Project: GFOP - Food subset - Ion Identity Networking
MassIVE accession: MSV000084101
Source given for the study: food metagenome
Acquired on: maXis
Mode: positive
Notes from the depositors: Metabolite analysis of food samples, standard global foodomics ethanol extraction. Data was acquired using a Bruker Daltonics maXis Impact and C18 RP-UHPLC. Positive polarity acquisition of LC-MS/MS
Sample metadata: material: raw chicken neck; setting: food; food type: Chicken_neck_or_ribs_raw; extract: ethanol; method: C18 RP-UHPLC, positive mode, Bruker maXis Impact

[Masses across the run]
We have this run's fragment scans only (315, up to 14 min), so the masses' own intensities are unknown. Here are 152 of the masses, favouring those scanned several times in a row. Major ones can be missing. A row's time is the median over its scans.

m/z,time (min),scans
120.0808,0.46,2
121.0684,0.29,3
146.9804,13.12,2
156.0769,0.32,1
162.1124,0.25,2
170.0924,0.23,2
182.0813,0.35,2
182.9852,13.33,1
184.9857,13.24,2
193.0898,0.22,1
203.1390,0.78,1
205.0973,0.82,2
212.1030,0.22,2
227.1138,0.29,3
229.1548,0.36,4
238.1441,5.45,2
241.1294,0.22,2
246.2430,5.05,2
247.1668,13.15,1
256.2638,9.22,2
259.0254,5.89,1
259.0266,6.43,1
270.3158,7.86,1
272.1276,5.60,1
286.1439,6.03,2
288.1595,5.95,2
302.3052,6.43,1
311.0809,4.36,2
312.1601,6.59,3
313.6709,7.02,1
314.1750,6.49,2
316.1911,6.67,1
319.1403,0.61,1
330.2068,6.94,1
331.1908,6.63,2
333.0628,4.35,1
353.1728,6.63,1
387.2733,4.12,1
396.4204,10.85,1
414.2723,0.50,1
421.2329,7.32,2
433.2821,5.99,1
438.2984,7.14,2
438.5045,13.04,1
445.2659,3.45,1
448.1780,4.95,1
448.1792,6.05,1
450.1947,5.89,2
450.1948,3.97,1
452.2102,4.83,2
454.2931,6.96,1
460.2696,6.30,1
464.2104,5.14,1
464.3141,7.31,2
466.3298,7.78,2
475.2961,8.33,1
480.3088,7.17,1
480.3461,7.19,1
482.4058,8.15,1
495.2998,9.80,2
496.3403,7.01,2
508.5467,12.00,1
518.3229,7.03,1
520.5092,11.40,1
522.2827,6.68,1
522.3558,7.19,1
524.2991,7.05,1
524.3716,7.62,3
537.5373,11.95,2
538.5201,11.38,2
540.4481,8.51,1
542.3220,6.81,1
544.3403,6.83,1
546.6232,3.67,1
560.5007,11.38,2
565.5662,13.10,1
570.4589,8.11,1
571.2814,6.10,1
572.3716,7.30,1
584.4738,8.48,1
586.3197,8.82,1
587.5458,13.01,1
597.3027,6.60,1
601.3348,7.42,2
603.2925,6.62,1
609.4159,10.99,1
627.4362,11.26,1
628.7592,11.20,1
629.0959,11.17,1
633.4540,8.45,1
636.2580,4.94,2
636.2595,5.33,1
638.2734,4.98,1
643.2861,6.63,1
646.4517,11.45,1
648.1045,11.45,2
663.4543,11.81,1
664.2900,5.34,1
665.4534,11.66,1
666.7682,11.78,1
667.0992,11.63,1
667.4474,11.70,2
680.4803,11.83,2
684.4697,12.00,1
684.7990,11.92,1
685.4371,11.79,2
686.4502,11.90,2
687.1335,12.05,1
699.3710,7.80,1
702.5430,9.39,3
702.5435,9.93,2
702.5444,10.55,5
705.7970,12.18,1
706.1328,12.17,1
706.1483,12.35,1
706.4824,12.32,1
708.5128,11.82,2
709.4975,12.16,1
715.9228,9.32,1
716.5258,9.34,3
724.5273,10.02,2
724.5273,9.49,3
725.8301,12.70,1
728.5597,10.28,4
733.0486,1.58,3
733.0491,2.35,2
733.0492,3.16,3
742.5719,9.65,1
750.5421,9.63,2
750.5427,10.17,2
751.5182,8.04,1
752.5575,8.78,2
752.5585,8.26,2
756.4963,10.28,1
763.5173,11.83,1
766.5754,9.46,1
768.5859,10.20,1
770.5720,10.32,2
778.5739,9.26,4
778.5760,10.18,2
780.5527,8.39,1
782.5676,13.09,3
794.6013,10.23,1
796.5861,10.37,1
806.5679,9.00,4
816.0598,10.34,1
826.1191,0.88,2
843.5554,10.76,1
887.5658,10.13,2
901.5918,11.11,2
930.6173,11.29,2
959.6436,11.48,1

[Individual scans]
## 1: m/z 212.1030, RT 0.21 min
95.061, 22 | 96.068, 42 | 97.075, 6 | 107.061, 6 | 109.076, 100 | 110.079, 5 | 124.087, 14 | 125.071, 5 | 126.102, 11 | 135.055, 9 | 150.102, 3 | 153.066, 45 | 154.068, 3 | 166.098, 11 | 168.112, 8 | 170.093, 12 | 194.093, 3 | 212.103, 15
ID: [M+H]+ of C9H13N3O3, probably N-Acetyl-3-methylhistidine, CC(=O)NC(Cc1cncn1C)C(=O)O. (p = 0.78). Likely class: Carboxylic acids and derivatives.
Assigned peaks:
  m/z 212.103 C9H14N3O3+ precursor
  m/z 170.093 C7H12N3O2+ (C2H2O lost)
  m/z 168.112 C8H14N3O+ (CO2 lost)
  m/z 166.098 C8H12N3O+ (CH2O2 lost)
  m/z 153.066 C7H9N2O2+ from *C(Cc1cncn1C)C(=O)O
  m/z 135.055 C7H7N2O+ (C2H7NO2 lost)
  m/z 126.102 C6H12N3+ (C3H2O3 lost)
  m/z 125.071 C6H9N2O+ (C3H5NO2 lost)
  m/z 124.087 C6H10N3+ (C3H4O3 lost)
  m/z 109.076 C6H9N2+ (C3H5NO3 lost)
  m/z 107.061 C6H7N2+ (C3H7NO3 lost)
  m/z 95.061 C5H7N2+ from *Cc1cncn1C
Chance of each structure for C9H13N3O3 [M+H]+:
  N-Acetyl-3-methylhistidine, CC(=O)NC(Cc1cncn1C)C(=O)O, p=0.78
  N-Acetyl-1-methyl-histidine, CC(=O)NC(Cc1cn(C)cn1)C(=O)O, p=0.03
  other, p=0.19

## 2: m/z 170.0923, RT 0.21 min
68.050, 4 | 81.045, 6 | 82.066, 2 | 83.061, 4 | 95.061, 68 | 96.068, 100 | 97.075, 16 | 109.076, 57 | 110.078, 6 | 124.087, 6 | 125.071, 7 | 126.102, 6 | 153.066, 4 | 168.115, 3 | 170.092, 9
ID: 3-methylhistidine, C7H11N3O2, [M+H]+, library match (level 2). SMILES Cn1cncc1CC(N)C(=O)O. Belongs to Organic acids and derivatives > Carboxylic acids and derivatives.
Assigned peaks:
  m/z 170.092 C7H12N3O2+ precursor
  m/z 153.066 C7H9N2O2+ (NH3 lost)
  m/z 126.102 C6H12N3+ (CO2 lost)
  m/z 125.071 C6H9N2O+ (CH3NO lost)
  m/z 109.076 C6H9N2+ (CH3NO2 lost)
  m/z 95.061 C5H7N2+ from *Cc1cncn1C
  m/z 83.061 C4H7N2+ from *c1cncn1C
  m/z 82.066 C5H8N+ (C2H4N2O2 lost)
  m/z 81.045 C4H5N2+ from *c1cncn1C
  m/z 68.050 C4H6N+ (C3H6N2O2 lost)

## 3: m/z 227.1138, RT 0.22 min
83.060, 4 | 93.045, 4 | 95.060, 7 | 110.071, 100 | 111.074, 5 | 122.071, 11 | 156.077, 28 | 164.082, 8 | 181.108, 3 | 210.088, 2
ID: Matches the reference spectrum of Carnosine. Formula C9H14N4O3, ion [M+H]+, structure C(Cc1cnc[nH]1)(N=C(O)CCN)C(=O)O.
Assigned peaks:
  m/z 210.088 C9H12N3O3+ (NH3 lost)
  m/z 181.108 C8H13N4O+ (CH2O2 lost)
  m/z 164.082 C8H10N3O+ (CH5NO2 lost)
  m/z 156.077 C6H10N3O2+ (C3H5NO lost)
  m/z 122.071 C6H8N3+ (C3H7NO3 lost)
  m/z 110.071 C5H8N3+ histidine immonium
  m/z 95.060 C5H7N2+ (C4H8N2O3 lost)
  m/z 93.045 C5H5N2+ (C4H10N2O3 lost)
  m/z 83.060 C4H7N2+ from *Cc1cnc[nH]1

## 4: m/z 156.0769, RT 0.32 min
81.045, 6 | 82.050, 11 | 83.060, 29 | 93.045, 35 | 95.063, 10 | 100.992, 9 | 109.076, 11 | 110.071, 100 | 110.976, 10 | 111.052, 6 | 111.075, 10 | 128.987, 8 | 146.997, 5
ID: Level 2: histidine | C6H9N3O2 | [M+H]+ | NC(Cc1cnc[nH]1)C(=O)O Regioisomers cannot be ruled out by MS2. Compound class: Organic acids and derivatives / Carboxylic acids and derivatives.
Assigned peaks:
  m/z 110.071 C5H8N3+ histidine immonium
  m/z 93.045 C5H5N2+ (CH5NO2 lost)
  m/z 83.060 C4H7N2+ from *Cc1cnc[nH]1
  m/z 81.045 C4H5N2+ from *Cc1cnc[nH]1

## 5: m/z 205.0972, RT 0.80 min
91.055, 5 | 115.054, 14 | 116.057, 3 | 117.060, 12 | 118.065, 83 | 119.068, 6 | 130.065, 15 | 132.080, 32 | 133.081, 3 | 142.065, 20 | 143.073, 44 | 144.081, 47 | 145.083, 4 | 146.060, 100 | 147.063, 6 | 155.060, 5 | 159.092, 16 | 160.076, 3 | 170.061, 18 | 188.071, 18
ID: [M+H]+ of Tryptophan (C11H12N2O2); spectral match. c12ccccc1c(CC(N)C(=O)O)c[nH]2 No standard was run, so an isomer is possible. (Organoheterocyclic compounds > Indoles and derivatives).
Assigned peaks:
  m/z 188.071 C11H10NO2+ (NH3 lost)
  m/z 170.061 C11H8NO+ (H2O + NH3 lost)
  m/z 159.092 C10H11N2+ tryptophan immonium
  m/z 146.060 C9H8NO+ (C2H5NO lost)
  m/z 144.081 C10H10N+ (CH3NO2 lost)
  m/z 143.073 C10H9N+•
  m/z 142.065 C10H8N+ (CH5NO2 lost)
  m/z 132.080 C9H10N+ from *Cc1c[nH]c2ccccc12
  m/z 130.065 C9H8N+ indolylmethyl (quinolinium)
  m/z 118.065 C8H8N+ from *c1c[nH]c2ccccc12
  m/z 115.054 C9H7+ (C2H6N2O2 lost)
  m/z 91.055 C7H7+ (C4H6N2O2 lost)

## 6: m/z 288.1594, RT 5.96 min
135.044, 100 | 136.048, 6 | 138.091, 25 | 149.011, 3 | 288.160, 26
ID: Piperanine, C17H21NO3, [M+H]+, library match (level 2). SMILES O=C(C=CCCc1ccc2c(c1)OCO2)N1CCCCC1. Compound class: Organoheterocyclic compounds > Benzodioxoles.
Assigned peaks:
  m/z 288.160 C17H22NO3+ precursor
  m/z 138.091 C8H12NO+ from *C=CC(=O)N1CCCCC1
  m/z 135.044 C8H7O2+ methylenedioxybenzyl or methoxybenzoyl

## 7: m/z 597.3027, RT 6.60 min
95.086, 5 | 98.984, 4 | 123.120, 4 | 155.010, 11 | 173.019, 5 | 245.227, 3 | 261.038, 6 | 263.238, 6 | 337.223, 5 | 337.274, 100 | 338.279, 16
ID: Tentatively the lipid LPI 18:2 (C27H49O12P, [M+H]+). (p = 0.66).
Assigned peaks:
  m/z 337.274 C21H37O3+
  m/z 337.223 C16H33O7+
  m/z 263.238 C18H31O+
  m/z 261.038 C6H14O9P+
  m/z 155.010 C3H8O5P+
  m/z 98.984 H4O4P+
  m/z 95.086 C7H11+

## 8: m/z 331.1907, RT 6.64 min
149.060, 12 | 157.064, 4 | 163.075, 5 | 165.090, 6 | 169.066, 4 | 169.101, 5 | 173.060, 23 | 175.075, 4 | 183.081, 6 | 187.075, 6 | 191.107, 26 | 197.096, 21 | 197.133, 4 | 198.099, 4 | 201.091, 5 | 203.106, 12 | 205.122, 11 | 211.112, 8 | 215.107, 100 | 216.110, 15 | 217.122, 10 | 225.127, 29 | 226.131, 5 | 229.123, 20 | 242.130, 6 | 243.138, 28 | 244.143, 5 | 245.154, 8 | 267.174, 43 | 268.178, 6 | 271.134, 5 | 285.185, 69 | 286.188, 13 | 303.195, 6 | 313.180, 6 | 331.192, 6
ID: Putatively carnosol (C20H26O4, [M+H]+): c1(O)c(O)c(C(C)C)cc2c1C13CCCC(C)(C)C1CC2OC3=O Regioisomers cannot be ruled out by MS2. Class: Lipids and lipid-like molecules > Prenol lipids.
Assigned peaks:
  m/z 331.192 C20H27O4+ precursor
  m/z 313.180 C20H25O3+ (H2O lost)
  m/z 303.195 C19H27O3+ (CO lost)
  m/z 285.185 C19H25O2+ (CH2O2 lost)
  m/z 271.134 C17H19O3+ (C3H8O lost)
  m/z 267.174 C19H23O+ (CH2O2 + H2O lost)
  m/z 245.154 C16H21O2+ (C4H6O2 lost)
  m/z 243.138 C16H19O2+ (C4H8O2 lost)
  m/z 229.123 C15H17O2+ (C5H10O2 lost)
  m/z 225.127 C16H17O+ (C4H10O3 lost)
  m/z 217.122 C14H17O2+ (C6H10O2 lost)
  m/z 215.107 C14H15O2+ (C6H12O2 lost)
  m/z 211.112 C15H15O+ (C5H12O3 lost)
  m/z 205.122 C13H17O2+ (C7H10O2 lost)
  m/z 203.106 C13H15O2+ (C7H12O2 lost)
  m/z 201.091 C13H13O2+ (C7H14O2 lost)
  m/z 197.133 C15H17+ (C5H10O4 lost)
  m/z 197.096 C14H13O+ (C6H14O3 lost)
  m/z 191.107 C12H15O2+ (C8H12O2 lost)
  m/z 187.075 C12H11O2+ (C8H16O2 lost)
  m/z 183.081 C13H11O+ (C7H16O3 lost)
  m/z 175.075 C11H11O2+ (C9H16O2 lost)
  m/z 173.060 C11H9O2+ (C9H18O2 lost)
  m/z 169.101 C13H13+ (C7H14O4 lost)
  m/z 165.090 C10H13O2+ (C10H14O2 lost)
  m/z 149.060 C9H9O2+ (C11H18O2 lost)

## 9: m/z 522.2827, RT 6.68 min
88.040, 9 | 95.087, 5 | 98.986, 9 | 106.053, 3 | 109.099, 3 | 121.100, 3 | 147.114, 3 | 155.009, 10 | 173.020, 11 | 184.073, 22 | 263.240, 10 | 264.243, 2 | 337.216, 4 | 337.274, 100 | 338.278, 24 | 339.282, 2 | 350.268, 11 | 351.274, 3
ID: Tentatively the lipid LPS 18:2 (C24H44NO9P, [M+H]+). (p = 0.56).
Assigned peaks:
  m/z 337.274 C21H37O3+ (C3H8NO6P lost)
  m/z 184.073 C5H15NO4P+
  m/z 173.020 C3H10O6P+
  m/z 95.087 C7H11+
  m/z 88.040 C3H6NO2+

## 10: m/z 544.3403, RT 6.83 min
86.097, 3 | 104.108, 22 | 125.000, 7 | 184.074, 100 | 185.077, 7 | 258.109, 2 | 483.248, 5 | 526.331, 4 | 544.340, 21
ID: Lipid: LPC 20:4 (C28H50NO7P, [M+H]+).
Assigned peaks:
  m/z 544.340 C28H51NO7P+ precursor
  m/z 526.331 C28H49NO6P+ (H2O lost)
  m/z 184.074 C5H15NO4P+
  m/z 125.000 C2H6O4P+
  m/z 104.108 C5H14NO+

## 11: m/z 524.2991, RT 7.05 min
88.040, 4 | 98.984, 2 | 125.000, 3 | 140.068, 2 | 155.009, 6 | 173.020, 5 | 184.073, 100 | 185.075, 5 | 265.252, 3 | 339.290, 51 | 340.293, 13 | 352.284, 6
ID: Lipid LPS 18:1 (C24H46NO9P, [M+H]+); chains and positions are not fixed. (p = 0.99).
Assigned peaks:
  m/z 339.290 C21H39O3+ (C3H8NO6P lost)
  m/z 184.073 C5H15NO4P+

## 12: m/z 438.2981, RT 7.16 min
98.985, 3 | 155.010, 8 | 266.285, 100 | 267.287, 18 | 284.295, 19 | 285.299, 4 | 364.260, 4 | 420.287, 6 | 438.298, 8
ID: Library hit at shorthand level: LPE O-16:1 | C21H44NO6P | [M+H]+.
Assigned peaks:
  m/z 438.298 C21H45NO6P+ precursor
  m/z 420.287 C21H43NO5P+ (H2O lost)
  m/z 284.295 C18H38NO+ (C3H7O5P lost)
  m/z 266.285 C18H36N+ (C3H9O6P lost)
  m/z 155.010 C3H8O5P+
  m/z 98.985 H4O4P+

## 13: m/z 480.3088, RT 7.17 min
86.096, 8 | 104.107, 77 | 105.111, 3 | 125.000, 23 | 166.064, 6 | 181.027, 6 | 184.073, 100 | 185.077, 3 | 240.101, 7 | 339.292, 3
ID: LPC 15:1, C23H46NO7P, [M+H]+; lysophosphatidylcholine by its class-specific fragments.
Assigned peaks:
  m/z 184.073 C5H15NO4P+
  m/z 181.027 C5H10O5P+
  m/z 166.064 C5H13NO3P+
  m/z 125.000 C2H6O4P+
  m/z 104.107 C5H14NO+
  m/z 86.096 C5H12N+

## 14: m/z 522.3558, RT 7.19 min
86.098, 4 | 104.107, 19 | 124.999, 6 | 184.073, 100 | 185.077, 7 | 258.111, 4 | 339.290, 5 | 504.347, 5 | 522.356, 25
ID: lysophosphatidylcholine; LPC 18:1; C26H52NO7P; [M+H]+.
Assigned peaks:
  m/z 522.356 C26H53NO7P+ precursor
  m/z 504.347 C26H51NO6P+ (H2O lost)
  m/z 339.290 C21H39O3+ (C5H14NO4P lost)
  m/z 184.073 C5H15NO4P+
  m/z 124.999 C2H6O4P+
  m/z 104.107 C5H14NO+

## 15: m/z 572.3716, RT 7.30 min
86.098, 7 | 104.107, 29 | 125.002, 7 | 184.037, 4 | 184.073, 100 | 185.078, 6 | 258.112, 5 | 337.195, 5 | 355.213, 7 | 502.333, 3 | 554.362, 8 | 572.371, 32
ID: Level 3: LPC 22:4 | C30H54NO7P | [M+H]+.
Assigned peaks:
  m/z 572.371 C30H55NO7P+ precursor
  m/z 554.362 C30H53NO6P+ (H2O lost)
  m/z 258.112 C15H16NO3+
  m/z 184.073 C5H15NO4P+
  m/z 104.107 C5H14NO+

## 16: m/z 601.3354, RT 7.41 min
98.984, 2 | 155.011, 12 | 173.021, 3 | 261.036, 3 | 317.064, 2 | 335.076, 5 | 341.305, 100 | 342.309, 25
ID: Probably LPI 18:0, C27H53O12P, as [M+H]+. (p = 0.78).
Assigned peaks:
  m/z 341.305 C21H41O3+
  m/z 155.011 C3H8O5P+

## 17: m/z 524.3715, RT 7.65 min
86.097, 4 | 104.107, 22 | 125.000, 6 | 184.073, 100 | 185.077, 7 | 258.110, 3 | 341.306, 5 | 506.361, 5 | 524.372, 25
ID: Level 3: LPC 18:0 | C26H54NO7P | [M+H]+.
Assigned peaks:
  m/z 524.372 C26H55NO7P+ precursor
  m/z 506.361 C26H53NO6P+ (H2O lost)
  m/z 341.306 C21H41O3+ (C5H14NO4P lost)
  m/z 184.073 C5H15NO4P+
  m/z 125.000 C2H6O4P+
  m/z 104.107 C5H14NO+
  m/z 86.097 C5H12N+

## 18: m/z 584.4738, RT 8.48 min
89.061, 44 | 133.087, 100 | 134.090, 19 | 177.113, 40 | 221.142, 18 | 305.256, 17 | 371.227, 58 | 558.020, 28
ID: [M+NH4]+ of C30H62O9; a weak lead is CCCCCCCCCCCCCCOCCOCCOCCOCCOCCOCCOCCOCCO or something close to it. (p = 0.57). Likely class: Organooxygen compounds.
Assigned peaks:
  m/z 371.227 C16H35O9+
  m/z 221.142 C13H19NO2+•
  m/z 133.087 C6H13O3+
  m/z 89.061 C4H9O2+

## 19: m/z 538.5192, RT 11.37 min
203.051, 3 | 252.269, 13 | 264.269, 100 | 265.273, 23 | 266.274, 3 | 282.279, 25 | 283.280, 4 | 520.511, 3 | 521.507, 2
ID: ceramide; Cer 18:1;O2/16:0; C34H67NO3; [M+H]+.
Assigned peaks:
  m/z 282.279 C18H36NO+
  m/z 264.269 C18H34N+
  m/z 252.269 C17H34N+

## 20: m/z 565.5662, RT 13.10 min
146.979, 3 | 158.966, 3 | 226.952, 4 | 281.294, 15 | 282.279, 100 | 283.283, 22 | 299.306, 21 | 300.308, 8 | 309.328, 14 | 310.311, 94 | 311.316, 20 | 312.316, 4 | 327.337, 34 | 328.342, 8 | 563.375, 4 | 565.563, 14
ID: Likely N-[2-(hexadecanoylamino)ethyl]octadecanamide, CCCCCCCCCCCCCCCCCC(=O)NCCNC(=O)CCCCCCCCCCCCCCC or a close isomer (C36H72N2O2, [M+H]+). (p = 0.73). Likely class: Fatty Acyls.
Assigned peaks:
  m/z 565.563 C36H73N2O2+ precursor
  m/z 327.337 C20H43N2O+
  m/z 310.311 C20H40NO+
  m/z 299.306 C18H39N2O+
  m/z 282.279 C18H36NO+

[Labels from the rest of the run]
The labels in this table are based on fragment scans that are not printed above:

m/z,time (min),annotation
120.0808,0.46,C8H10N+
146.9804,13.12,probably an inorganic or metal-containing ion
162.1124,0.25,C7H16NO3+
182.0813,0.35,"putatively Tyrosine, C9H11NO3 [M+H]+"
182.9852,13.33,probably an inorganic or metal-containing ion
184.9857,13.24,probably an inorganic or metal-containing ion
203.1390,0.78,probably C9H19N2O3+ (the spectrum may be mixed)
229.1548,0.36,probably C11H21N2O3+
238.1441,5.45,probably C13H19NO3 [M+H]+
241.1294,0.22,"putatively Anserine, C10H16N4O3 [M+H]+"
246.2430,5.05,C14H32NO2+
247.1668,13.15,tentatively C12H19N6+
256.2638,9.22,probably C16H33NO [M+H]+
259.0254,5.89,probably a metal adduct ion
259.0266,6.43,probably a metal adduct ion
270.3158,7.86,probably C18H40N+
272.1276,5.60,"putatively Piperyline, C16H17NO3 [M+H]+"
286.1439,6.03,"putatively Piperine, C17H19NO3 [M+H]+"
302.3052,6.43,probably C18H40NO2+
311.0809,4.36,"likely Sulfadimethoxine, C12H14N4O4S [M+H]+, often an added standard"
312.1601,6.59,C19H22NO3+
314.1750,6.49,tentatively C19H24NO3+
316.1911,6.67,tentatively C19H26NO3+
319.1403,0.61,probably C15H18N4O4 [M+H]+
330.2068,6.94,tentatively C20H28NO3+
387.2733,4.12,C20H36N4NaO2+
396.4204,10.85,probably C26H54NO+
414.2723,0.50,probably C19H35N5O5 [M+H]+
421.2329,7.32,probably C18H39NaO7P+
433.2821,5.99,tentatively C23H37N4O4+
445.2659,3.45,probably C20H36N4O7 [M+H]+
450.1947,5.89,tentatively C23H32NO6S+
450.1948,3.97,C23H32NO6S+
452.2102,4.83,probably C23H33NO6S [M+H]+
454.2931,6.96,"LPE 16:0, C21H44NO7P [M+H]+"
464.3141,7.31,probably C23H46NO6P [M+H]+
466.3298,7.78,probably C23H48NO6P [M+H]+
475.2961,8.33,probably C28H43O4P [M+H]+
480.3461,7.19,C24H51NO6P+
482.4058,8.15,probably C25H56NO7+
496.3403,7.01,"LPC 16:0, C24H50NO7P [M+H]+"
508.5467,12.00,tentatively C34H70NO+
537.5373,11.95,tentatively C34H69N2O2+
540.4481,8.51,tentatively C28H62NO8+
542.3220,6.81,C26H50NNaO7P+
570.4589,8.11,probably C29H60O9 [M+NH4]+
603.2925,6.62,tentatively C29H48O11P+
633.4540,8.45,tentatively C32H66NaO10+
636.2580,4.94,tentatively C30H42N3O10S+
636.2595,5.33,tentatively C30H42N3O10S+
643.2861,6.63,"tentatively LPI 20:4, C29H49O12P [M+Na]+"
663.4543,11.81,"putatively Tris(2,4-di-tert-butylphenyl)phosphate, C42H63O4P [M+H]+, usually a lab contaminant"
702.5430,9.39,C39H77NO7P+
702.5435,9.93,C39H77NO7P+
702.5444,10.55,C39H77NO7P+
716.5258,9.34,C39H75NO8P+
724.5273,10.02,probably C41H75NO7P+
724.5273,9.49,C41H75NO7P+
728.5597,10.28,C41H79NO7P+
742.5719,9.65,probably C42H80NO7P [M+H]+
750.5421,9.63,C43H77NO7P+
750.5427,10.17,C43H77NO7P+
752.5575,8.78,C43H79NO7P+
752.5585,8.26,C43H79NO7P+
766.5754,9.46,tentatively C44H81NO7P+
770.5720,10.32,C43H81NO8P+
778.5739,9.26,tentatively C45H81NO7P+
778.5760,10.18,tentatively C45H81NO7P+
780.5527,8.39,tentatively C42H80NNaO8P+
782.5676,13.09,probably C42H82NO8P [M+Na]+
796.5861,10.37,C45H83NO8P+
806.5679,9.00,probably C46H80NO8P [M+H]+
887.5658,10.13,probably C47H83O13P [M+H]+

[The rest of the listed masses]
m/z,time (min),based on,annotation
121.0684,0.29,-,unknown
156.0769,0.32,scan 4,"putatively histidine, C6H9N3O2 [M+H]+"
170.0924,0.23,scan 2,"putatively 3-methylhistidine, C7H11N3O2 [M+H]+"
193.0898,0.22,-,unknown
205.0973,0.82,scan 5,"putatively Tryptophan, C11H12N2O2 [M+H]+"
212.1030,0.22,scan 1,"likely N-Acetyl-3-methylhistidine, C9H13N3O3 [M+H]+"
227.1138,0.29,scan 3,"putatively Carnosine, C9H14N4O3 [M+H]+"
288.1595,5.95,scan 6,"putatively Piperanine, C17H21NO3 [M+H]+"
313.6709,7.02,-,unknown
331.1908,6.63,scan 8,"putatively carnosol, C20H26O4 [M+H]+"
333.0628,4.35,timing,"probably [M+Na]+ of the molecule that gives 311.0809 (likely Sulfadimethoxine), often an added standard"
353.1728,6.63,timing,probably [M+Na]+ of the molecule that gives 331.1908 (putatively carnosol)
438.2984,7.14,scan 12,"putatively LPE O-16:1, C21H44NO6P [M+H]+"
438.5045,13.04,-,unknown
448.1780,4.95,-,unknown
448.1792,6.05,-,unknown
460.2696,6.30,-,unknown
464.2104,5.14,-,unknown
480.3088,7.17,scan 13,"LPC 15:1, C23H46NO7P [M+H]+"
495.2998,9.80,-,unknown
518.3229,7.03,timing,probably [M+Na]+ of the molecule that gives 496.3403 (LPC 16:0)
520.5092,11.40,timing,probably [M+H-H2O]+ of the molecule that gives 538.5201 (Cer 18:1;O2/16:0)
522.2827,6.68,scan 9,"tentatively LPS 18:2, C24H44NO9P [M+H]+"
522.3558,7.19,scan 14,"LPC 18:1, C26H52NO7P [M+H]+"
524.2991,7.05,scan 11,"LPS 18:1, C24H46NO9P [M+H]+"
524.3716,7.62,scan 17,"LPC 18:0, C26H54NO7P [M+H]+"
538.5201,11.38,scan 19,"Cer 18:1;O2/16:0, C34H67NO3 [M+H]+"
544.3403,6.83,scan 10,"LPC 20:4, C28H50NO7P [M+H]+"
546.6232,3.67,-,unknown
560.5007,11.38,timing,probably [M+Na]+ of the molecule that gives 538.5201 (Cer 18:1;O2/16:0)
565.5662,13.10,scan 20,"likely N-[2-(hexadecanoylamino)ethyl]octadecanamide or an isomer, C36H72N2O2 [M+H]+, usually a lab contaminant"
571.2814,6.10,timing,probably [2M+H]+ of the molecule that gives 286.1439 (putatively Piperine)
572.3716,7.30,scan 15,"LPC 22:4, C30H54NO7P [M+H]+"
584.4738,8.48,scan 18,"tentatively CCCCCCCCCCCCCCOCCOCCOCCOCCOCCOCCOCCOCCO or an isomer, C30H62O9 [M+NH4]+, usually a lab contaminant"
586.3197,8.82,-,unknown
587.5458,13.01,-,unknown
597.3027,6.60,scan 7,"tentatively LPI 18:2, C27H49O12P [M+H]+"
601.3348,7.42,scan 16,"likely LPI 18:0, C27H53O12P [M+H]+"
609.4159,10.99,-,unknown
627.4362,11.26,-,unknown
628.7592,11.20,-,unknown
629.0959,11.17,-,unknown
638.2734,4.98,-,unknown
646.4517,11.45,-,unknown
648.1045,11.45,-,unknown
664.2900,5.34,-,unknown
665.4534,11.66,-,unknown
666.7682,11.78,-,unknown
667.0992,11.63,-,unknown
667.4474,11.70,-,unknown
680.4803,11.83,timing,"probably [M+NH4]+ of the molecule that gives 663.4543 (putatively Tris(2,4-di-tert-butylphenyl)phosphate), usually a lab contaminant"
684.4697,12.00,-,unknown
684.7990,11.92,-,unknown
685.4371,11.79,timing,"probably [M+Na]+ of the molecule that gives 663.4543 (putatively Tris(2,4-di-tert-butylphenyl)phosphate), usually a lab contaminant"
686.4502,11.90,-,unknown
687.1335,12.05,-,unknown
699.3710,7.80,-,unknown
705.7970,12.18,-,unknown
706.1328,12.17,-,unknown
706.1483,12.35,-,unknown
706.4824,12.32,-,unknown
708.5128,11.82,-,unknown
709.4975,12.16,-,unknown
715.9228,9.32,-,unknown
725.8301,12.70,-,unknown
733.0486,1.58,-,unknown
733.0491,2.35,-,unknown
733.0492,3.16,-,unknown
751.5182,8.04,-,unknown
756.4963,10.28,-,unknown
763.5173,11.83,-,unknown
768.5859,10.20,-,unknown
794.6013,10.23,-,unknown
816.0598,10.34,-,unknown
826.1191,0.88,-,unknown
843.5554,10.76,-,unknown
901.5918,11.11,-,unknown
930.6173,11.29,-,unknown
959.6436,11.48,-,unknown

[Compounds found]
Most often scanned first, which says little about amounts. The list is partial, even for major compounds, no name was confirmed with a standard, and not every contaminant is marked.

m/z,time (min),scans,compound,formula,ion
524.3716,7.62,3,LPC 18:0,C26H54NO7P,[M+H]+
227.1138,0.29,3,putatively Carnosine,C9H14N4O3,[M+H]+
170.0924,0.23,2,putatively 3-methylhistidine,C7H11N3O2,[M+H]+
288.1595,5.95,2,putatively Piperanine,C17H21NO3,[M+H]+
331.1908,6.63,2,putatively carnosol,C20H26O4,[M+H]+
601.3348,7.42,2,likely LPI 18:0,C27H53O12P,[M+H]+
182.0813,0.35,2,putatively Tyrosine,C9H11NO3,[M+H]+
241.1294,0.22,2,putatively Anserine,C10H16N4O3,[M+H]+
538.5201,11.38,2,Cer 18:1;O2/16:0,C34H67NO3,[M+H]+
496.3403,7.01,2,LPC 16:0,C24H50NO7P,[M+H]+
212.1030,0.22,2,likely N-Acetyl-3-methylhistidine,C9H13N3O3,[M+H]+
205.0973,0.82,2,putatively Tryptophan,C11H12N2O2,[M+H]+
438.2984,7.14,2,putatively LPE O-16:1,C21H44NO6P,[M+H]+
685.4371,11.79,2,"putatively Tris(2,4-di-tert-butylphenyl)phosphate, usually a lab contaminant",C42H63O4P,probably [M+Na]+
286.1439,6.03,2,putatively Piperine,C17H19NO3,[M+H]+
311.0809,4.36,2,"likely Sulfadimethoxine, often an added standard",C12H14N4O4S,[M+H]+
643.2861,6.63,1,tentatively LPI 20:4,C29H49O12P,[M+Na]+
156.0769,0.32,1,putatively histidine,C6H9N3O2,[M+H]+
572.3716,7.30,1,LPC 22:4,C30H54NO7P,[M+H]+
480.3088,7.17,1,LPC 15:1,C23H46NO7P,[M+H]+
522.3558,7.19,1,LPC 18:1,C26H52NO7P,[M+H]+
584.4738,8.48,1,"tentatively CCCCCCCCCCCCCCOCCOCCOCCOCCOCCOCCOCCOCCO or an isomer, usually a lab contaminant",C30H62O9,[M+NH4]+
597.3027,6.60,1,tentatively LPI 18:2,C27H49O12P,[M+H]+
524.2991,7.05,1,LPS 18:1,C24H46NO9P,[M+H]+
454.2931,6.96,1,LPE 16:0,C21H44NO7P,[M+H]+
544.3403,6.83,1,LPC 20:4,C28H50NO7P,[M+H]+
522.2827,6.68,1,tentatively LPS 18:2,C24H44NO9P,[M+H]+
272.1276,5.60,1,putatively Piperyline,C16H17NO3,[M+H]+
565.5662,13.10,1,"likely N-[2-(hexadecanoylamino)ethyl]octadecanamide or an isomer, usually a lab contaminant",C36H72N2O2,[M+H]+